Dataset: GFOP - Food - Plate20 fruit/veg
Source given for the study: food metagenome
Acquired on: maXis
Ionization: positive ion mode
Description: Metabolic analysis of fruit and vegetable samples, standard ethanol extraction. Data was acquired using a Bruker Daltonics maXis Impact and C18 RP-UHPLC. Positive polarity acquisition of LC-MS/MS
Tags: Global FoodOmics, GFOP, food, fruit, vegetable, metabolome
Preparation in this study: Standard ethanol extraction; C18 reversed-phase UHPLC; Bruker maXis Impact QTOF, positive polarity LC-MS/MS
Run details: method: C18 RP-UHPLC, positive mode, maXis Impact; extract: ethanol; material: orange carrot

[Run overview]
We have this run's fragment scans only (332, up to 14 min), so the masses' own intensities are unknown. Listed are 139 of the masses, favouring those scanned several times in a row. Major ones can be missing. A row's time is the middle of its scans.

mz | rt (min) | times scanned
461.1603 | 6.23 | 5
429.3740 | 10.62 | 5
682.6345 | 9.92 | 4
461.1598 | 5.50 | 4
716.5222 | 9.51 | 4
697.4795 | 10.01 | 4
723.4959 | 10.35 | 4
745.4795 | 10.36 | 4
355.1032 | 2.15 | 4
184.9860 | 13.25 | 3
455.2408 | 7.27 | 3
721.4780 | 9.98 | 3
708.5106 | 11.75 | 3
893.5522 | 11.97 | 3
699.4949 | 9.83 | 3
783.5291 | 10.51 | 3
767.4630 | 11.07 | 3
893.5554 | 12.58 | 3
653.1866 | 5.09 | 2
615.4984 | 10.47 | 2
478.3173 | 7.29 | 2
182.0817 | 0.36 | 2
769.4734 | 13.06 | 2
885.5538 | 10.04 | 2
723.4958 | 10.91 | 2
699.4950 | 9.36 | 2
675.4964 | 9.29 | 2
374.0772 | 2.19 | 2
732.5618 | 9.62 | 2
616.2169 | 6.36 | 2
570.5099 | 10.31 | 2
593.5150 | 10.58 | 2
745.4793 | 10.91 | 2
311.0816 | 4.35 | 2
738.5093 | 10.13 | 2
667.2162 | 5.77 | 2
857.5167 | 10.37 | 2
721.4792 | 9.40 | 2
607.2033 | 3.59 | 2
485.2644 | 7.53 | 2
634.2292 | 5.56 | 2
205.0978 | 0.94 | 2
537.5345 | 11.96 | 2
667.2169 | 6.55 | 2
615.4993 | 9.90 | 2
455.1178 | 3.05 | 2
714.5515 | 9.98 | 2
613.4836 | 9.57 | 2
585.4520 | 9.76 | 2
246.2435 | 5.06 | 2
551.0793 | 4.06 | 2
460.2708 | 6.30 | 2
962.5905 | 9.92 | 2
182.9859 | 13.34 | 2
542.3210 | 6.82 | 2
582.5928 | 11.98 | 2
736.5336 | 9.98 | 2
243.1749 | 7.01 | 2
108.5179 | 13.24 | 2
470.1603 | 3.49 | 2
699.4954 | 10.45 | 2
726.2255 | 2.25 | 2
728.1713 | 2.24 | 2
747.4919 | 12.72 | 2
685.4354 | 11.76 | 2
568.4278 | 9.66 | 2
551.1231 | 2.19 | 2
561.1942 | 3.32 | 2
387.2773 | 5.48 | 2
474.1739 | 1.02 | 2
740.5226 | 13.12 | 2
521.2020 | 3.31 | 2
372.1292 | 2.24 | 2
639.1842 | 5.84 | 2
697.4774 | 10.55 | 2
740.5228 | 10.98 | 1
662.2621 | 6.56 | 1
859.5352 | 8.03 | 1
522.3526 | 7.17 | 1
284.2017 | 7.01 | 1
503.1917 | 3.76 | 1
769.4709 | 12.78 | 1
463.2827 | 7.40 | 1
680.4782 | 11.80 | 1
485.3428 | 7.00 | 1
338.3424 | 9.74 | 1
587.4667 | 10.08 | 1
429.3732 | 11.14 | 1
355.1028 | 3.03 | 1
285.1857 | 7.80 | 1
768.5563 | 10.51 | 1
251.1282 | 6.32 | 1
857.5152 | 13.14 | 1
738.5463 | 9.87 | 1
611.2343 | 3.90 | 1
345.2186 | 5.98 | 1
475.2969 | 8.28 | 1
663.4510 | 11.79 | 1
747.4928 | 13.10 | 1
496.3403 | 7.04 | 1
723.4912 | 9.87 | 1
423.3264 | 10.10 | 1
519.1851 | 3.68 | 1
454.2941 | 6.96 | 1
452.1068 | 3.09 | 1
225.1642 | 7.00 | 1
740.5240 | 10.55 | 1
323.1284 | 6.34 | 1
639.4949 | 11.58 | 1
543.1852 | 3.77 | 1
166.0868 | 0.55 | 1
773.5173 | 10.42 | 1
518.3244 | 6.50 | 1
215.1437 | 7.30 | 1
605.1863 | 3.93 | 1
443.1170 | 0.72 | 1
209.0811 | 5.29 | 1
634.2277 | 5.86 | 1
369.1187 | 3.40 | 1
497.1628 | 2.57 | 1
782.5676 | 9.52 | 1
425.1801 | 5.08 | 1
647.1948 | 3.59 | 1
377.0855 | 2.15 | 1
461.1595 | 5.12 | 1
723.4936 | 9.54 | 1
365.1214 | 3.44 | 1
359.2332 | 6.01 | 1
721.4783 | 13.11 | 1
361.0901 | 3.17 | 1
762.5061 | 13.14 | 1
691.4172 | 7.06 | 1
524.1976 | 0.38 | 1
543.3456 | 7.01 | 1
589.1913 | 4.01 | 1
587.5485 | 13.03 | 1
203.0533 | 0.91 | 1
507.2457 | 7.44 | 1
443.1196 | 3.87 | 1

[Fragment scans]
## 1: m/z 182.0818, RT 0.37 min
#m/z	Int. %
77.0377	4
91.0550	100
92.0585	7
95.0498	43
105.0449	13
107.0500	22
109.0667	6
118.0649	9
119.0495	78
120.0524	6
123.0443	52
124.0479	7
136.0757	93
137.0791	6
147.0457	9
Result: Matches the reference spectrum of Tyrosine. Formula C9H11NO3, ion [M+H]+, structure NC(Cc1ccc(O)cc1)C(=O)O. (Carboxylic acids and derivatives).
Peaks: m/z 136.0757 C8H10NO+ tyrosine immonium | m/z 123.0443 C7H7O2+ (loss of C2H5NO) | m/z 119.0495 C8H7O+ (loss of CH5NO2) | m/z 118.0649 C8H8N+ (loss of CH2O2 + H2O) | m/z 107.0500 C7H7O+ hydroxybenzyl | m/z 95.0498 C6H7O+ from *c1ccc(O)cc1 | m/z 91.0550 C7H7+ benzyl/tropylium

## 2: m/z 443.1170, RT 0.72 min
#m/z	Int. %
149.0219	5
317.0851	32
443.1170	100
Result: Likely Cc1occc(=O)c1OC1OC(COC2OCC(O)(CO)C2O)C(O)C(O)C1O or a close isomer (C17H24O12, [M+Na]+).
Peaks: m/z 443.1170 C17H24NaO12+ precursor | m/z 317.0851 C11H18NaO9+ | m/z 149.0219 C6H6NaO3+
Candidates for C17H24O12 [M+Na]+, with the chance of each: Cc1occc(=O)c1OC1OC(COC2OCC(O)(CO)C2O)C(O)C(O)C1O 0.13 | Cc1occc(=O)c1OC1OC(COC2OCC(O)C(O)C2O)C(O)C(O)C1O 0.12 | something else 0.75

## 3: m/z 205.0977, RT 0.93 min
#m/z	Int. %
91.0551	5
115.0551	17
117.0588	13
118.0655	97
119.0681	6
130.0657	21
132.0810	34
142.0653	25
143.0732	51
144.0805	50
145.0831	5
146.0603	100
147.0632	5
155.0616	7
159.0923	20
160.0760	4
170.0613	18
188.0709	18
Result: [M+H]+, C11H12N2O2, NC(Cc1c[nH]c2ccccc12)C(=O)O, Tryptophan [level 2]. (Organoheterocyclic compounds > Indoles and derivatives).
Peaks: m/z 188.0709 C11H10NO2+ (loss of NH3) | m/z 170.0613 C11H8NO+ (loss of H2O + NH3) | m/z 159.0923 C10H11N2+ tryptophan immonium | m/z 146.0603 C9H8NO+ (loss of C2H5NO) | m/z 144.0805 C10H10N+ (loss of CH3NO2) | m/z 143.0732 C10H9N+• | m/z 142.0653 C10H8N+ (loss of CH5NO2) | m/z 132.0810 C9H10N+ from *Cc1c[nH]c2ccccc12 | m/z 130.0657 C9H8N+ indolylmethyl (quinolinium) | m/z 118.0655 C8H8N+ from *c1c[nH]c2ccccc12 | m/z 115.0551 C9H7+ (loss of C2H6N2O2) | m/z 91.0551 C7H7+

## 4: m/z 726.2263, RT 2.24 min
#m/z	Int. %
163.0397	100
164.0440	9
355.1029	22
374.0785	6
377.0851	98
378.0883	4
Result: [2M+NH4]+ of C16H18O9; a weak lead is Chlorogenic Acid, O=C(C=Cc1ccc(O)c(O)c1)OC1CC(O)(C(=O)O)CC(O)C1O or something close to it. This ion alone may not settle the call.
Peaks: m/z 355.1029 C16H19O9+ | m/z 163.0397 C9H7O3+

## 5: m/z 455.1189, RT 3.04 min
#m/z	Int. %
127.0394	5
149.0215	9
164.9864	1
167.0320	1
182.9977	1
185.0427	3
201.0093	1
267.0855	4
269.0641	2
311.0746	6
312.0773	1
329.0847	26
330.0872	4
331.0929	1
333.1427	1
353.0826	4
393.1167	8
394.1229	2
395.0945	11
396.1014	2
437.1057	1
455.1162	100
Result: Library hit: Licoagroside B; C18H24O12; [M+Na]+; o1ccc(=O)c(OC2OC(COC(=O)CC(C)(O)CC(=O)O)C(O)C(O)C2O)c1C. Regioisomers cannot be ruled out by MS2. (Lipids and lipid-like molecules / Saccharolipids).
Peaks: m/z 455.1162 C18H24NaO12+ precursor | m/z 395.0945 C16H20NaO10+ (loss of C2H4O2) | m/z 393.1167 C17H22NaO9+ (loss of CH2O3) | m/z 329.0847 C12H18NaO9+ | m/z 311.0746 C12H16NaO8+ | m/z 269.0641 C10H14NaO7+ | m/z 267.0855 C11H16NaO6+ | m/z 185.0427 C6H10NaO5+ | m/z 149.0215 C6H6NaO3+ | m/z 127.0394 C6H7O3+

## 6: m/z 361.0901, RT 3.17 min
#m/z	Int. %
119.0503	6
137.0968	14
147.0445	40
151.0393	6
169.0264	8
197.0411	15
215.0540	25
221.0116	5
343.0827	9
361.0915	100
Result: Likely O=C(C=Cc1ccc(O)cc1)OC1CC(O)(C(=O)O)CC(O)C1O or a close isomer (C16H18O8, [M+Na]+). Likely class: Organooxygen compounds.
Peaks: m/z 361.0915 C16H18NaO8+ precursor | m/z 215.0540 C7H12NaO6+ | m/z 169.0264 C9H6NaO2+ | m/z 151.0393 C8H7O3+ | m/z 147.0445 C9H7O2+ | m/z 137.0968 C9H13O+ | m/z 119.0503 C8H7O+
Candidates for C16H18O8 [M+Na]+, with the chance of each: O=C(C=Cc1ccc(O)cc1)OC1CC(O)(C(=O)O)CC(O)C1O 0.20 | 4-P-Coumaroylquinic acid, O=C(C=Cc1ccc(O)cc1)OC1C(O)CC(O)(C(=O)O)CC1O 0.11 | O=C(C=Cc1ccc(O)cc1)OC(=O)C1(O)CC(O)C(O)C(O)C1 0.04 | something else 0.65

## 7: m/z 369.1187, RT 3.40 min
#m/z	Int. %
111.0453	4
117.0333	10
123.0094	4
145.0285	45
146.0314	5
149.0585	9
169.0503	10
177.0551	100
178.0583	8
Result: Tentatively 3-O-Feruloylquinic acid, COc1cc(C=CC(=O)OC2CC(O)(C(=O)O)CC(O)C2O)ccc1O (C17H20O9, [M+H]+). Likely class: Organooxygen compounds.
Peaks: m/z 177.0551 C10H9O3+ | m/z 169.0503 C8H9O4+ | m/z 145.0285 C9H5O2+ | m/z 117.0333 C8H5O+ | m/z 111.0453 C6H7O2+
Candidates for C17H20O9 [M+H]+, with the chance of each: 3-O-Feruloylquinic acid, COc1cc(C=CC(=O)OC2CC(O)(C(=O)O)CC(O)C2O)ccc1O 0.68 | COc1ccc(C=CC(=O)OC2CC(O)(C(=O)O)CC(O)C2O)cc1O 0.08 | 4-Feruloylquinic acid, COc1cc(C=CC(=O)OC2C(O)CC(O)(C(=O)O)CC2O)ccc1O 0.04 | something else 0.20

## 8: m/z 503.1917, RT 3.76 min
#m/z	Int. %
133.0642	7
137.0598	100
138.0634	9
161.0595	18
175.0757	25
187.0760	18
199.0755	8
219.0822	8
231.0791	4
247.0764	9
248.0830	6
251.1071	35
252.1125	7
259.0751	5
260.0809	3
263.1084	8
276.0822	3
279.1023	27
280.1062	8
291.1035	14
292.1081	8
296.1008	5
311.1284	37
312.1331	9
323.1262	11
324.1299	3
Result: Putatively Dehydrodiconiferyl alcohol 4-O-beta-D-glucopyranoside (C26H32O11, [M+H-H2O]+): COc1cc(C2Oc3c(OC)cc(C=CCO)cc3C2CO)ccc1OC1OC(CO)C(O)C(O)C1O A positional isomer or stereoisomer could give the same spectrum. Compound class: 2-arylbenzofuran flavonoids.
Peaks: m/z 311.1284 C19H19O4+ | m/z 291.1035 C19H15O3+ | m/z 279.1023 C18H15O3+ | m/z 263.1084 C18H15O2+ | m/z 259.0751 C18H11O2+ | m/z 251.1071 C17H15O2+ | m/z 247.0764 C17H11O2+ | m/z 219.0822 C16H11O+ | m/z 199.0755 C13H11O2+ | m/z 187.0760 C12H11O2+ | m/z 175.0757 C11H11O2+ | m/z 161.0595 C10H9O2+ | m/z 137.0598 C8H9O2+

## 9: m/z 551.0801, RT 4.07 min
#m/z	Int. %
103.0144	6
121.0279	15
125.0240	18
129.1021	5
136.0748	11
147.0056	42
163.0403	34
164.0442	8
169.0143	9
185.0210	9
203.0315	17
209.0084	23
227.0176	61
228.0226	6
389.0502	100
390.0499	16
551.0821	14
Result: Tentatively O=C(C=Cc1ccc(O)c(O)c1)OC1C=C(C(=O)O)OC(C(=O)O)C1OC(=O)C=Cc1ccc(O)c(O)c1 (C25H20O13, [M+Na]+).
Peaks: m/z 551.0821 C25H20NaO13+ precursor | m/z 227.0176 C7H8NaO7+ | m/z 209.0084 C9H5O6+ | m/z 203.0315 C9H8NaO4+ | m/z 185.0210 C9H6NaO3+ | m/z 169.0143 C7H5O5+ | m/z 163.0403 C9H7O3+ | m/z 147.0056 C6H4NaO3+ | m/z 125.0240 C6H5O3+ | m/z 121.0279 C7H5O2+
Candidates for C25H20O13 [M+Na]+, with the chance of each: O=C(C=Cc1ccc(O)c(O)c1)OC1C=C(C(=O)O)OC(C(=O)O)C1OC(=O)C=Cc1ccc(O)c(O)c1 0.54 | O=C(O)C=C(OC(=O)C=Cc1ccc(O)c(O)c1)C(C=C(O)C(=O)O)OC(=O)C=Cc1ccc(O)c(O)c1 (in silico) 0.09 | something else 0.37

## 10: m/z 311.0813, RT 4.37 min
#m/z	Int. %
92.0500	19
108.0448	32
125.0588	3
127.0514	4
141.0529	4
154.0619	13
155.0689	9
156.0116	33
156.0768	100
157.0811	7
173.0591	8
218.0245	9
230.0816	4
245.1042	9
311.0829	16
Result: [M+H]+ of C12H14N4O4S, probably Sulfadimethoxine, COc1cc(NS(=O)(=O)c2ccc(N)cc2)nc(OC)n1. Likely class: Benzene and substituted derivatives.
Peaks: m/z 311.0829 C12H15N4O4S+ precursor | m/z 245.1042 C12H13N4O2+ (loss of H2O2S) | m/z 218.0245 C6H8N3O4S+ from *S(=O)(=O)Nc1cc(OC)nc(OC)n1 | m/z 156.0768 C6H10N3O2+ from *Nc1cc(OC)nc(OC)n1 | m/z 156.0116 C6H6NO2S+ from *S(=O)(=O)c1ccc(N)cc1 | m/z 154.0619 C6H8N3O2+ from *Nc1cc(OC)nc(OC)n1 | m/z 127.0514 C5H7N2O2+ | m/z 108.0448 C6H6NO+ | m/z 92.0500 C6H6N+ from *c1ccc(N)cc1
Candidates for C12H14N4O4S [M+H]+, with the chance of each: Sulfadimethoxine, COc1cc(NS(=O)(=O)c2ccc(N)cc2)nc(OC)n1 0.79 | sulphamoprine, COc1cc(OC)nc(NS(=O)(=O)c2ccc(N)cc2)n1 0.09 | Sulfadoxine, COc1ncnc(NS(=O)(=O)c2ccc(N)cc2)c1OC 0.05 | something else 0.07

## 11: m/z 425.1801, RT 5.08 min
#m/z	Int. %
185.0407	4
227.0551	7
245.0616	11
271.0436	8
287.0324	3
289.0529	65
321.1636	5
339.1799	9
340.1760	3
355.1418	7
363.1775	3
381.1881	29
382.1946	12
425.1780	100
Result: [M+Na]+ of C19H30O9; a weak lead is C=CC(C)(CCC=C(C)C)OC1OC(COC(=O)CC(=O)O)C(O)C(O)C1O or something close to it.
Peaks: m/z 425.1780 C19H30NaO9+ precursor | m/z 381.1881 C18H30NaO7+ (loss of CO2) | m/z 363.1775 C18H28NaO6+ (loss of CH2O3) | m/z 339.1799 C16H28NaO6+ (loss of C3H2O3) | m/z 289.0529 C9H14NaO9+ | m/z 271.0436 C9H12NaO8+ | m/z 227.0551 C10H11O6+
Candidates for C19H30O9 [M+Na]+, with the chance of each: C=CC(C)(CCC=C(C)C)OC1OC(COC(=O)CC(=O)O)C(O)C(O)C1O 0.40 | CC(C)=CCCC(C)=CCOC1OC(COC(=O)CC(=O)O)C(O)C(O)C1O 0.19 | something else 0.41

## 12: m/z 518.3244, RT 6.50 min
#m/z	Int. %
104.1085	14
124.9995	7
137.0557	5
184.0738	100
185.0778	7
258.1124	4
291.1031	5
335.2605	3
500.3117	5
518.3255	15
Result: LPC 18:3, C26H48NO7P, [M+H]+; lysophosphatidylcholine by its class-specific fragments. The chain is known only by its carbons and double bonds.
Peaks: m/z 518.3255 C26H49NO7P+ precursor | m/z 258.1124 C15H16NO3+ | m/z 184.0738 C5H15NO4P+ | m/z 124.9995 C2H6O4P+

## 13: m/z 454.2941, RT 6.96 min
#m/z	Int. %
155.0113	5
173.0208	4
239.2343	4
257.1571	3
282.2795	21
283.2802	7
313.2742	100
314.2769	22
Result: LPE 16:0, C21H44NO7P, [M+H]+; lysophosphatidylethanolamine by its class-specific fragments.
Peaks: m/z 313.2742 C19H37O3+ | m/z 282.2795 C18H36NO+ | m/z 155.0113 C3H8O5P+

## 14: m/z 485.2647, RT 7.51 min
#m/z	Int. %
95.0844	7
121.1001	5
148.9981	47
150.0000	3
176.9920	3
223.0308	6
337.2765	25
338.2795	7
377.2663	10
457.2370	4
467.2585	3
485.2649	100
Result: [M+Na]+ of C23H43O7P; a weak lead is CCCCCC=CCC=CCCCCCCCC(=O)OCC(O)COP(=O)(O)OCC or something close to it. Likely class: Glycerophospholipids.
Peaks: m/z 485.2649 C23H43NaO7P+ precursor | m/z 377.2663 C21H38NaO4+ | m/z 337.2765 C21H37O3+ | m/z 176.9920 C3H7NaO5P+ | m/z 148.9981 C2H7NaO4P+
Candidates for C23H43O7P [M+Na]+, with the chance of each: CCCCCC=CCC=CCCCCCCCC(=O)OCC(O)COP(=O)(O)OCC 0.35 | CCCCCC=CCC=CCCCCCCCC(=O)OCC(O)COP(=O)(OC)OC (in silico) 0.07 | something else 0.58

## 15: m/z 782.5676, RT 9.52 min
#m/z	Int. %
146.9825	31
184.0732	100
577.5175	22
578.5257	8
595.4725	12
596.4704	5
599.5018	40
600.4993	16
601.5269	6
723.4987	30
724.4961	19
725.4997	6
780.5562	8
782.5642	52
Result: Level 3: C42H82NO8P | [M+Na]+ | PC 34:1 or isomer. Belongs to phosphatidylcholine.
Peaks: m/z 782.5642 C42H82NNaO8P+ precursor | m/z 723.4987 C39H73NaO8P+ (loss of C3H9N) | m/z 600.4993 C36H67NNaO4+ | m/z 599.5018 C37H68NaO4+ | m/z 577.5175 C35H70NaO4+ | m/z 146.9825 C2H5NaO4P+

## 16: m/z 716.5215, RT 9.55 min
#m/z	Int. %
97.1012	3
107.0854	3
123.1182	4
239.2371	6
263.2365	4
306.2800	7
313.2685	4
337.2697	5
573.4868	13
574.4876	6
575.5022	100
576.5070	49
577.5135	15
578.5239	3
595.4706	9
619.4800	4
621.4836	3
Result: Level 3: PE 34:2 | C39H74NO8P | [M+H]+.
Peaks: m/z 595.4706 C32H68O7P+ | m/z 306.2800 C20H36NO+ | m/z 239.2371 C16H31O+

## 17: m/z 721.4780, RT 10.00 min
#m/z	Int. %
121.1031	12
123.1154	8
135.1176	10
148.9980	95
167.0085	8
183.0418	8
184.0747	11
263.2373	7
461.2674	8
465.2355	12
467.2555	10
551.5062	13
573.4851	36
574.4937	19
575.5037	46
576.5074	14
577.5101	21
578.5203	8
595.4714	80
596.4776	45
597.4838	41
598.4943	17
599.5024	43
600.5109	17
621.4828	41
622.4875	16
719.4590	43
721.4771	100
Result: Likely CCC=CCC=CCC=CCCCCCCCC(=O)OC(COC(=O)CCCCCCCCCCCCCCC)COP(=O)(O)OCC or a close isomer (C39H71O8P, [M+Na]+). Likely class: Glycerophospholipids.
Peaks: m/z 721.4771 C39H71NaO8P+ precursor | m/z 599.5024 C37H68NaO4+ | m/z 598.4943 C37H67NaO4+• | m/z 573.4851 C35H66NaO4+ | m/z 551.5062 C35H67O4+ | m/z 263.2373 C18H31O+ | m/z 167.0085 C2H9NaO5P+ | m/z 148.9980 C2H7NaO4P+ | m/z 135.1176 C10H15+
Candidates for C39H71O8P [M+Na]+, with the chance of each: CCC=CCC=CCC=CCCCCCCCC(=O)OC(COC(=O)CCCCCCCCCCCCCCC)COP(=O)(O)OCC 0.43 | CCCC=CCC=CCCCCCCCC(=O)OC(COC(=O)CCCCCCCC=CCCCCCCCC)COP(=O)(O)OCC 0.04 | CCC=CCC=CCC=CCCCCCCCCCC(=O)OC(COC(=O)CCCCCCCCCCCCC)COP(=O)(O)OCC 0.03 | something else 0.50

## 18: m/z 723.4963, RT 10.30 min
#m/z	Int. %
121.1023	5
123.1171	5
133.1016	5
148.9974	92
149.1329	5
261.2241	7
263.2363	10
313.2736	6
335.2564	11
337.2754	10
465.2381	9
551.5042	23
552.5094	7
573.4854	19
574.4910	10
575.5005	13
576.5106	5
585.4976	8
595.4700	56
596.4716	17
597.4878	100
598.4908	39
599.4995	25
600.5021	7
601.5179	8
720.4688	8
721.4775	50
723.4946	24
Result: [M+Na]+ of C39H73O8P; a weak lead is CCCCCC=CCC=CCCCCCCCC(=O)OCC(COP(=O)(O)OCC)OC(=O)CCCCCCCCCCCCCCC or something close to it. Likely class: Glycerophospholipids. This ion alone may not settle the call.
Peaks: m/z 723.4946 C39H73NaO8P+ precursor | m/z 601.5179 C37H70NaO4+ | m/z 575.5005 C35H68NaO4+ | m/z 573.4854 C35H66NaO4+ | m/z 465.2381 C23H39NaO6P+ | m/z 337.2754 C21H37O3+ | m/z 335.2564 C19H36NaO3+ | m/z 313.2736 C19H37O3+ | m/z 263.2363 C16H32NaO+ | m/z 149.1329 C11H17+ | m/z 148.9974 C2H7NaO4P+ | m/z 133.1016 C10H13+ | m/z 123.1171 C9H15+ | m/z 121.1023 C9H13+

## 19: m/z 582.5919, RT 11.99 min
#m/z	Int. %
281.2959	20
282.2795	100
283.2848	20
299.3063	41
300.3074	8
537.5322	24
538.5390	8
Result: Likely N-[2-(hexadecanoylamino)ethyl]octadecanamide, CCCCCCCCCCCCCCCCCC(=O)NCCNC(=O)CCCCCCCCCCCCCCC or a close isomer (C36H72N2O2, [M+NH4]+).
Peaks: m/z 299.3063 C18H39N2O+ | m/z 282.2795 C18H36NO+ | m/z 281.2959 C18H37N2+

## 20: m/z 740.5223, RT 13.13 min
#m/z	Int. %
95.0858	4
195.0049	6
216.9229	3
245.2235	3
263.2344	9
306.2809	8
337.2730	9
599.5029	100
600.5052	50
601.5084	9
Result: phosphatidylethanolamine; PE 36:4; C41H74NO8P; [M+H]+.
Peaks: m/z 599.5029 C39H67O4+ | m/z 306.2809 C20H36NO+

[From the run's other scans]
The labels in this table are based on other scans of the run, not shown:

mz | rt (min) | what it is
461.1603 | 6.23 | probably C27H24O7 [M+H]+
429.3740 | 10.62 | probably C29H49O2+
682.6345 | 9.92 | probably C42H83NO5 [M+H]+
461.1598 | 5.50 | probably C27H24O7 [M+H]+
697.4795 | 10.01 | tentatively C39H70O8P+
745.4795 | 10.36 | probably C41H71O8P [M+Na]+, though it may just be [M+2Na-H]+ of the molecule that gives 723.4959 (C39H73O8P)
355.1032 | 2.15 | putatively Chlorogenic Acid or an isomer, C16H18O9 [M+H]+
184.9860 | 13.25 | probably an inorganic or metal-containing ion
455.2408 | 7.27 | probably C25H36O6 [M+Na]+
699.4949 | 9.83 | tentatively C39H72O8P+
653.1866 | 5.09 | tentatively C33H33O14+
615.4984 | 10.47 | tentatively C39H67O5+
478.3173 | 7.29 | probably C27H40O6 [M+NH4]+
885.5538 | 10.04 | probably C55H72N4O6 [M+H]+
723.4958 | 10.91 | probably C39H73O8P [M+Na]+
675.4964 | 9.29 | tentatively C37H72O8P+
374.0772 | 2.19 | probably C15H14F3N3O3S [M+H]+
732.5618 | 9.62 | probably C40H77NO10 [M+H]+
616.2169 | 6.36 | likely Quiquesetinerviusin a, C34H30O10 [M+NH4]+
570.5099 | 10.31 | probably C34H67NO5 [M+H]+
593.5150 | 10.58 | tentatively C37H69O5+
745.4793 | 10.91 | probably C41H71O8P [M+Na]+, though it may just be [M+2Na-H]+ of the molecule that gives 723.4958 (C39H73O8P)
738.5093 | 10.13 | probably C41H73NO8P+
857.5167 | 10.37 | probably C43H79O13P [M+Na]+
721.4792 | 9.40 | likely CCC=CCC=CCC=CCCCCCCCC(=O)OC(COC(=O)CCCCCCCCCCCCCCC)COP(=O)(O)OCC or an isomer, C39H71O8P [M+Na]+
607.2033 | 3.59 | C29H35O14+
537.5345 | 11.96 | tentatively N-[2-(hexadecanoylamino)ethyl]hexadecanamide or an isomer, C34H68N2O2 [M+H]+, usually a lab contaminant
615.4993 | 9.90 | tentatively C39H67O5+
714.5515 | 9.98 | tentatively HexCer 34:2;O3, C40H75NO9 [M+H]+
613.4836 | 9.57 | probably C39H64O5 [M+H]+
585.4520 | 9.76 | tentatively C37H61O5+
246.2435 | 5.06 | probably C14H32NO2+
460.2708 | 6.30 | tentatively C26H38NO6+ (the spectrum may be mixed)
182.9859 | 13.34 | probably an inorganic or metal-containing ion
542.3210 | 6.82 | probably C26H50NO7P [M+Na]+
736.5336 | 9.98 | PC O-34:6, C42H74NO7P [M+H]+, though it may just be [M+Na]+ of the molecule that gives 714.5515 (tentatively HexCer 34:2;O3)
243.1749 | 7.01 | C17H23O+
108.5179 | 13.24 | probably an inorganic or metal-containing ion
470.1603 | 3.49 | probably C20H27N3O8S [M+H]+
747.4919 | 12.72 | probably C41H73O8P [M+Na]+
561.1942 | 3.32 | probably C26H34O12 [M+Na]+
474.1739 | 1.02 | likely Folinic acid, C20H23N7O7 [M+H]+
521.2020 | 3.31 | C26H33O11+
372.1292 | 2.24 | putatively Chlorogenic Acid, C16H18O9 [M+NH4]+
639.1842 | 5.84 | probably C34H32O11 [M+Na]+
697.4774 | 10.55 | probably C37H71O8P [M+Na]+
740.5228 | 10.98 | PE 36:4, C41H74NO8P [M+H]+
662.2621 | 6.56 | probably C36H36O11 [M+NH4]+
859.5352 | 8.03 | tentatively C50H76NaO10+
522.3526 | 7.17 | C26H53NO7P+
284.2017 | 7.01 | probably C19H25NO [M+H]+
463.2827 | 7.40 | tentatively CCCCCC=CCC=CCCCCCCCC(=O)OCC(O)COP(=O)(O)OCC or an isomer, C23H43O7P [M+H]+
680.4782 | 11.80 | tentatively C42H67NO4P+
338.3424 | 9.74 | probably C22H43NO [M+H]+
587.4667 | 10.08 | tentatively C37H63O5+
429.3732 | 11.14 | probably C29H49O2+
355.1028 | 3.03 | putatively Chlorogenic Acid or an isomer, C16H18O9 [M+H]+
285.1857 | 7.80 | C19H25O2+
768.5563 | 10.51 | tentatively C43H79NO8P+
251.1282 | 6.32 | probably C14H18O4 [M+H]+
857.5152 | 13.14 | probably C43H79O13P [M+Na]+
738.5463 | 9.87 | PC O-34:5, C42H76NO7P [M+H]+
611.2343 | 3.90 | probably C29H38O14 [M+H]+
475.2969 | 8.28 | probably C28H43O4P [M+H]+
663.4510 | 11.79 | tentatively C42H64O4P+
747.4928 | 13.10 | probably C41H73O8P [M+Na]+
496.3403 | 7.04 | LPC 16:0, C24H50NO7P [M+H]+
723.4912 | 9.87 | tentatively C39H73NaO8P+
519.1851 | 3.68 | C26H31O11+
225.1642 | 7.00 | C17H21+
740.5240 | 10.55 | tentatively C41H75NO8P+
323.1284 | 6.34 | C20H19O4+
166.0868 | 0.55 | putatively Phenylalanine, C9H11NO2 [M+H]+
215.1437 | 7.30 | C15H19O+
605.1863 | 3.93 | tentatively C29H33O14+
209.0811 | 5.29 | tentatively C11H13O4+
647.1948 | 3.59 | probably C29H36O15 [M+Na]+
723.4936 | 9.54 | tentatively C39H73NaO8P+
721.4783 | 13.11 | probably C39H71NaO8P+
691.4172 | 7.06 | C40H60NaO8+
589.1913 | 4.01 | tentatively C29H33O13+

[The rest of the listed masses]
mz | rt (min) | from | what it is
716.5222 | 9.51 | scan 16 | PE 34:2, C39H74NO8P [M+H]+
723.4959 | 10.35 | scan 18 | tentatively CCCCCC=CCC=CCCCCCCCC(=O)OCC(COP(=O)(O)OCC)OC(=O)CCCCCCCCCCCCCCC or an isomer, C39H73O8P [M+Na]+
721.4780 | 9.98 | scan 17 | likely CCC=CCC=CCC=CCCCCCCCC(=O)OC(COC(=O)CCCCCCCCCCCCCCC)COP(=O)(O)OCC or an isomer, C39H71O8P [M+Na]+
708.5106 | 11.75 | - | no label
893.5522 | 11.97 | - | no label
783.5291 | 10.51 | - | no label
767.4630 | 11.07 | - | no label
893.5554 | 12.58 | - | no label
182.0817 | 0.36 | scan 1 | putatively Tyrosine, C9H11NO3 [M+H]+
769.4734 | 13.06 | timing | probably [M+2Na-H]+ of the molecule that gives 747.4928 (C41H73O8P)
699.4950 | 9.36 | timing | probably [M+H]+ of the molecule that gives 721.4792 (C39H71O8P)
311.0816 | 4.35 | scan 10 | likely Sulfadimethoxine, C12H14N4O4S [M+H]+, often an added standard
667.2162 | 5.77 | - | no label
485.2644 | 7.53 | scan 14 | tentatively CCCCCC=CCC=CCCCCCCCC(=O)OCC(O)COP(=O)(O)OCC or an isomer, C23H43O7P [M+Na]+
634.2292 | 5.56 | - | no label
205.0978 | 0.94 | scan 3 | putatively Tryptophan, C11H12N2O2 [M+H]+
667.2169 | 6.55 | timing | probably [M+Na]+ of the molecule that gives 662.2621 (C36H36O11)
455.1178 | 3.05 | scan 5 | putatively Licoagroside B or an isomer, C18H24O12 [M+Na]+
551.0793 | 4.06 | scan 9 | tentatively O=C(C=Cc1ccc(O)c(O)c1)OC1C=C(C(=O)O)OC(C(=O)O)C1OC(=O)C=Cc1ccc(O)c(O)c1, C25H20O13 [M+Na]+
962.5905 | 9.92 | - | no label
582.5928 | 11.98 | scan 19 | likely N-[2-(hexadecanoylamino)ethyl]octadecanamide or an isomer, C36H72N2O2 [M+NH4]+, usually a lab contaminant
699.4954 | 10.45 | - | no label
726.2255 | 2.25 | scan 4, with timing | probably [2M+NH4]+ of the molecule that gives 372.1292 (putatively Chlorogenic Acid)
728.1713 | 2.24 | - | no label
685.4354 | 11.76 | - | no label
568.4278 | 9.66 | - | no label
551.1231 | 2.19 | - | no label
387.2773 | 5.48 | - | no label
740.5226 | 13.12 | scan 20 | PE 36:4, C41H74NO8P [M+H]+
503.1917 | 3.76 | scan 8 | putatively Dehydrodiconiferyl alcohol 4-O-beta-D-glucopyranoside or an isomer, C26H32O11 [M+H-H2O]+
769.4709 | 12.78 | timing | probably [M+2Na-H]+ of the molecule that gives 747.4919 (C41H73O8P)
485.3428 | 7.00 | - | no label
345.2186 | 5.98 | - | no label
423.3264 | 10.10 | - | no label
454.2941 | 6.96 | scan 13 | LPE 16:0, C21H44NO7P [M+H]+
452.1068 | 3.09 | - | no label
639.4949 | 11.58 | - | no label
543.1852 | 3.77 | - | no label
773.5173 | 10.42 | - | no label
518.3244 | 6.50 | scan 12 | LPC 18:3, C26H48NO7P [M+H]+
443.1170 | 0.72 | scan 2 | likely Cc1occc(=O)c1OC1OC(COC2OCC(O)(CO)C2O)C(O)C(O)C1O or an isomer, C17H24O12 [M+Na]+
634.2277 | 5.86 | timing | probably [M+NH4]+ of the molecule that gives 639.1842 (C34H32O11)
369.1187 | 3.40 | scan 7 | tentatively 3-O-Feruloylquinic acid, C17H20O9 [M+H]+
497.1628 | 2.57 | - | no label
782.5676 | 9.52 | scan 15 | tentatively PC 34:1 or an isomer, C42H82NO8P [M+Na]+
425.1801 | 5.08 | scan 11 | tentatively C=CC(C)(CCC=C(C)C)OC1OC(COC(=O)CC(=O)O)C(O)C(O)C1O or an isomer, C19H30O9 [M+Na]+
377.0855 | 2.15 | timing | probably [M+Na]+ of the molecule that gives 355.1032 (putatively Chlorogenic Acid or an isomer)
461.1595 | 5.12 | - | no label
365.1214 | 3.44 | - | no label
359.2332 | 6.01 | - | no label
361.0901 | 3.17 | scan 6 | likely O=C(C=Cc1ccc(O)cc1)OC1CC(O)(C(=O)O)CC(O)C1O or an isomer, C16H18O8 [M+Na]+
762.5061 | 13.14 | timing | probably [M+Na]+ of the molecule that gives 740.5226 (PE 36:4)
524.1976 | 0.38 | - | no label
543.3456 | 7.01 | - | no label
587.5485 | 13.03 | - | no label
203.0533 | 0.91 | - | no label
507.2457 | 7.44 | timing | probably [M+2Na-H]+ of the molecule that gives 463.2827 (tentatively CCCCCC=CCC=CCCCCCCCC(=O)OCC(O)COP(=O)(O)OCC or an isomer)
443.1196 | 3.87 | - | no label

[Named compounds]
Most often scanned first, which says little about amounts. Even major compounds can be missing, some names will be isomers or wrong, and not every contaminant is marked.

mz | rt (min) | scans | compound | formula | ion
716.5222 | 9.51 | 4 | PE 34:2 | C39H74NO8P | [M+H]+
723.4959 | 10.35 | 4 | tentatively CCCCCC=CCC=CCCCCCCCC(=O)OCC(COP(=O)(O)OCC)OC(=O)CCCCCCCCCCCCCCC or an isomer | C39H73O8P | [M+Na]+
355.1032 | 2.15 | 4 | putatively Chlorogenic Acid or an isomer | C16H18O9 | [M+H]+
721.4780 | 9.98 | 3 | likely CCC=CCC=CCC=CCCCCCCCC(=O)OC(COC(=O)CCCCCCCCCCCCCCC)COP(=O)(O)OCC or an isomer | C39H71O8P | [M+Na]+
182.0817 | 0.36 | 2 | putatively Tyrosine | C9H11NO3 | [M+H]+
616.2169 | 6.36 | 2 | likely Quiquesetinerviusin a | C34H30O10 | [M+NH4]+
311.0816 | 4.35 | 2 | likely Sulfadimethoxine, often an added standard | C12H14N4O4S | [M+H]+
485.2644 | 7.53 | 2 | tentatively CCCCCC=CCC=CCCCCCCCC(=O)OCC(O)COP(=O)(O)OCC or an isomer | C23H43O7P | [M+Na]+
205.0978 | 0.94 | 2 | putatively Tryptophan | C11H12N2O2 | [M+H]+
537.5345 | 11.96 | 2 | tentatively N-[2-(hexadecanoylamino)ethyl]hexadecanamide or an isomer, usually a lab contaminant | C34H68N2O2 | [M+H]+
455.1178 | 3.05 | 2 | putatively Licoagroside B or an isomer | C18H24O12 | [M+Na]+
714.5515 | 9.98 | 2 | tentatively HexCer 34:2;O3 | C40H75NO9 | [M+H]+
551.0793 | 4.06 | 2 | tentatively O=C(C=Cc1ccc(O)c(O)c1)OC1C=C(C(=O)O)OC(C(=O)O)C1OC(=O)C=Cc1ccc(O)c(O)c1 | C25H20O13 | [M+Na]+
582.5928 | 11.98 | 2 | likely N-[2-(hexadecanoylamino)ethyl]octadecanamide or an isomer, usually a lab contaminant | C36H72N2O2 | [M+NH4]+
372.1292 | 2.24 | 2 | putatively Chlorogenic Acid | C16H18O9 | [M+NH4]+
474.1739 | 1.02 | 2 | likely Folinic acid | C20H23N7O7 | [M+H]+
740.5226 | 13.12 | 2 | PE 36:4 | C41H74NO8P | [M+H]+
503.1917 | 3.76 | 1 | putatively Dehydrodiconiferyl alcohol 4-O-beta-D-glucopyranoside or an isomer | C26H32O11 | [M+H-H2O]+
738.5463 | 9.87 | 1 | PC O-34:5 | C42H76NO7P | [M+H]+
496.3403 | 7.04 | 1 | LPC 16:0 | C24H50NO7P | [M+H]+
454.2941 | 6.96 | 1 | LPE 16:0 | C21H44NO7P | [M+H]+
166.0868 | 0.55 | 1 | putatively Phenylalanine | C9H11NO2 | [M+H]+
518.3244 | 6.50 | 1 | LPC 18:3 | C26H48NO7P | [M+H]+
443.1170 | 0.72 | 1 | likely Cc1occc(=O)c1OC1OC(COC2OCC(O)(CO)C2O)C(O)C(O)C1O or an isomer | C17H24O12 | [M+Na]+
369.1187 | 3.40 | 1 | tentatively 3-O-Feruloylquinic acid | C17H20O9 | [M+H]+
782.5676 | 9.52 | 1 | tentatively PC 34:1 or an isomer | C42H82NO8P | [M+Na]+
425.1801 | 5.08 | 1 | tentatively C=CC(C)(CCC=C(C)C)OC1OC(COC(=O)CC(=O)O)C(O)C(O)C1O or an isomer | C19H30O9 | [M+Na]+
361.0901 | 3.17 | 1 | likely O=C(C=Cc1ccc(O)cc1)OC1CC(O)(C(=O)O)CC(O)C1O or an isomer | C16H18O8 | [M+Na]+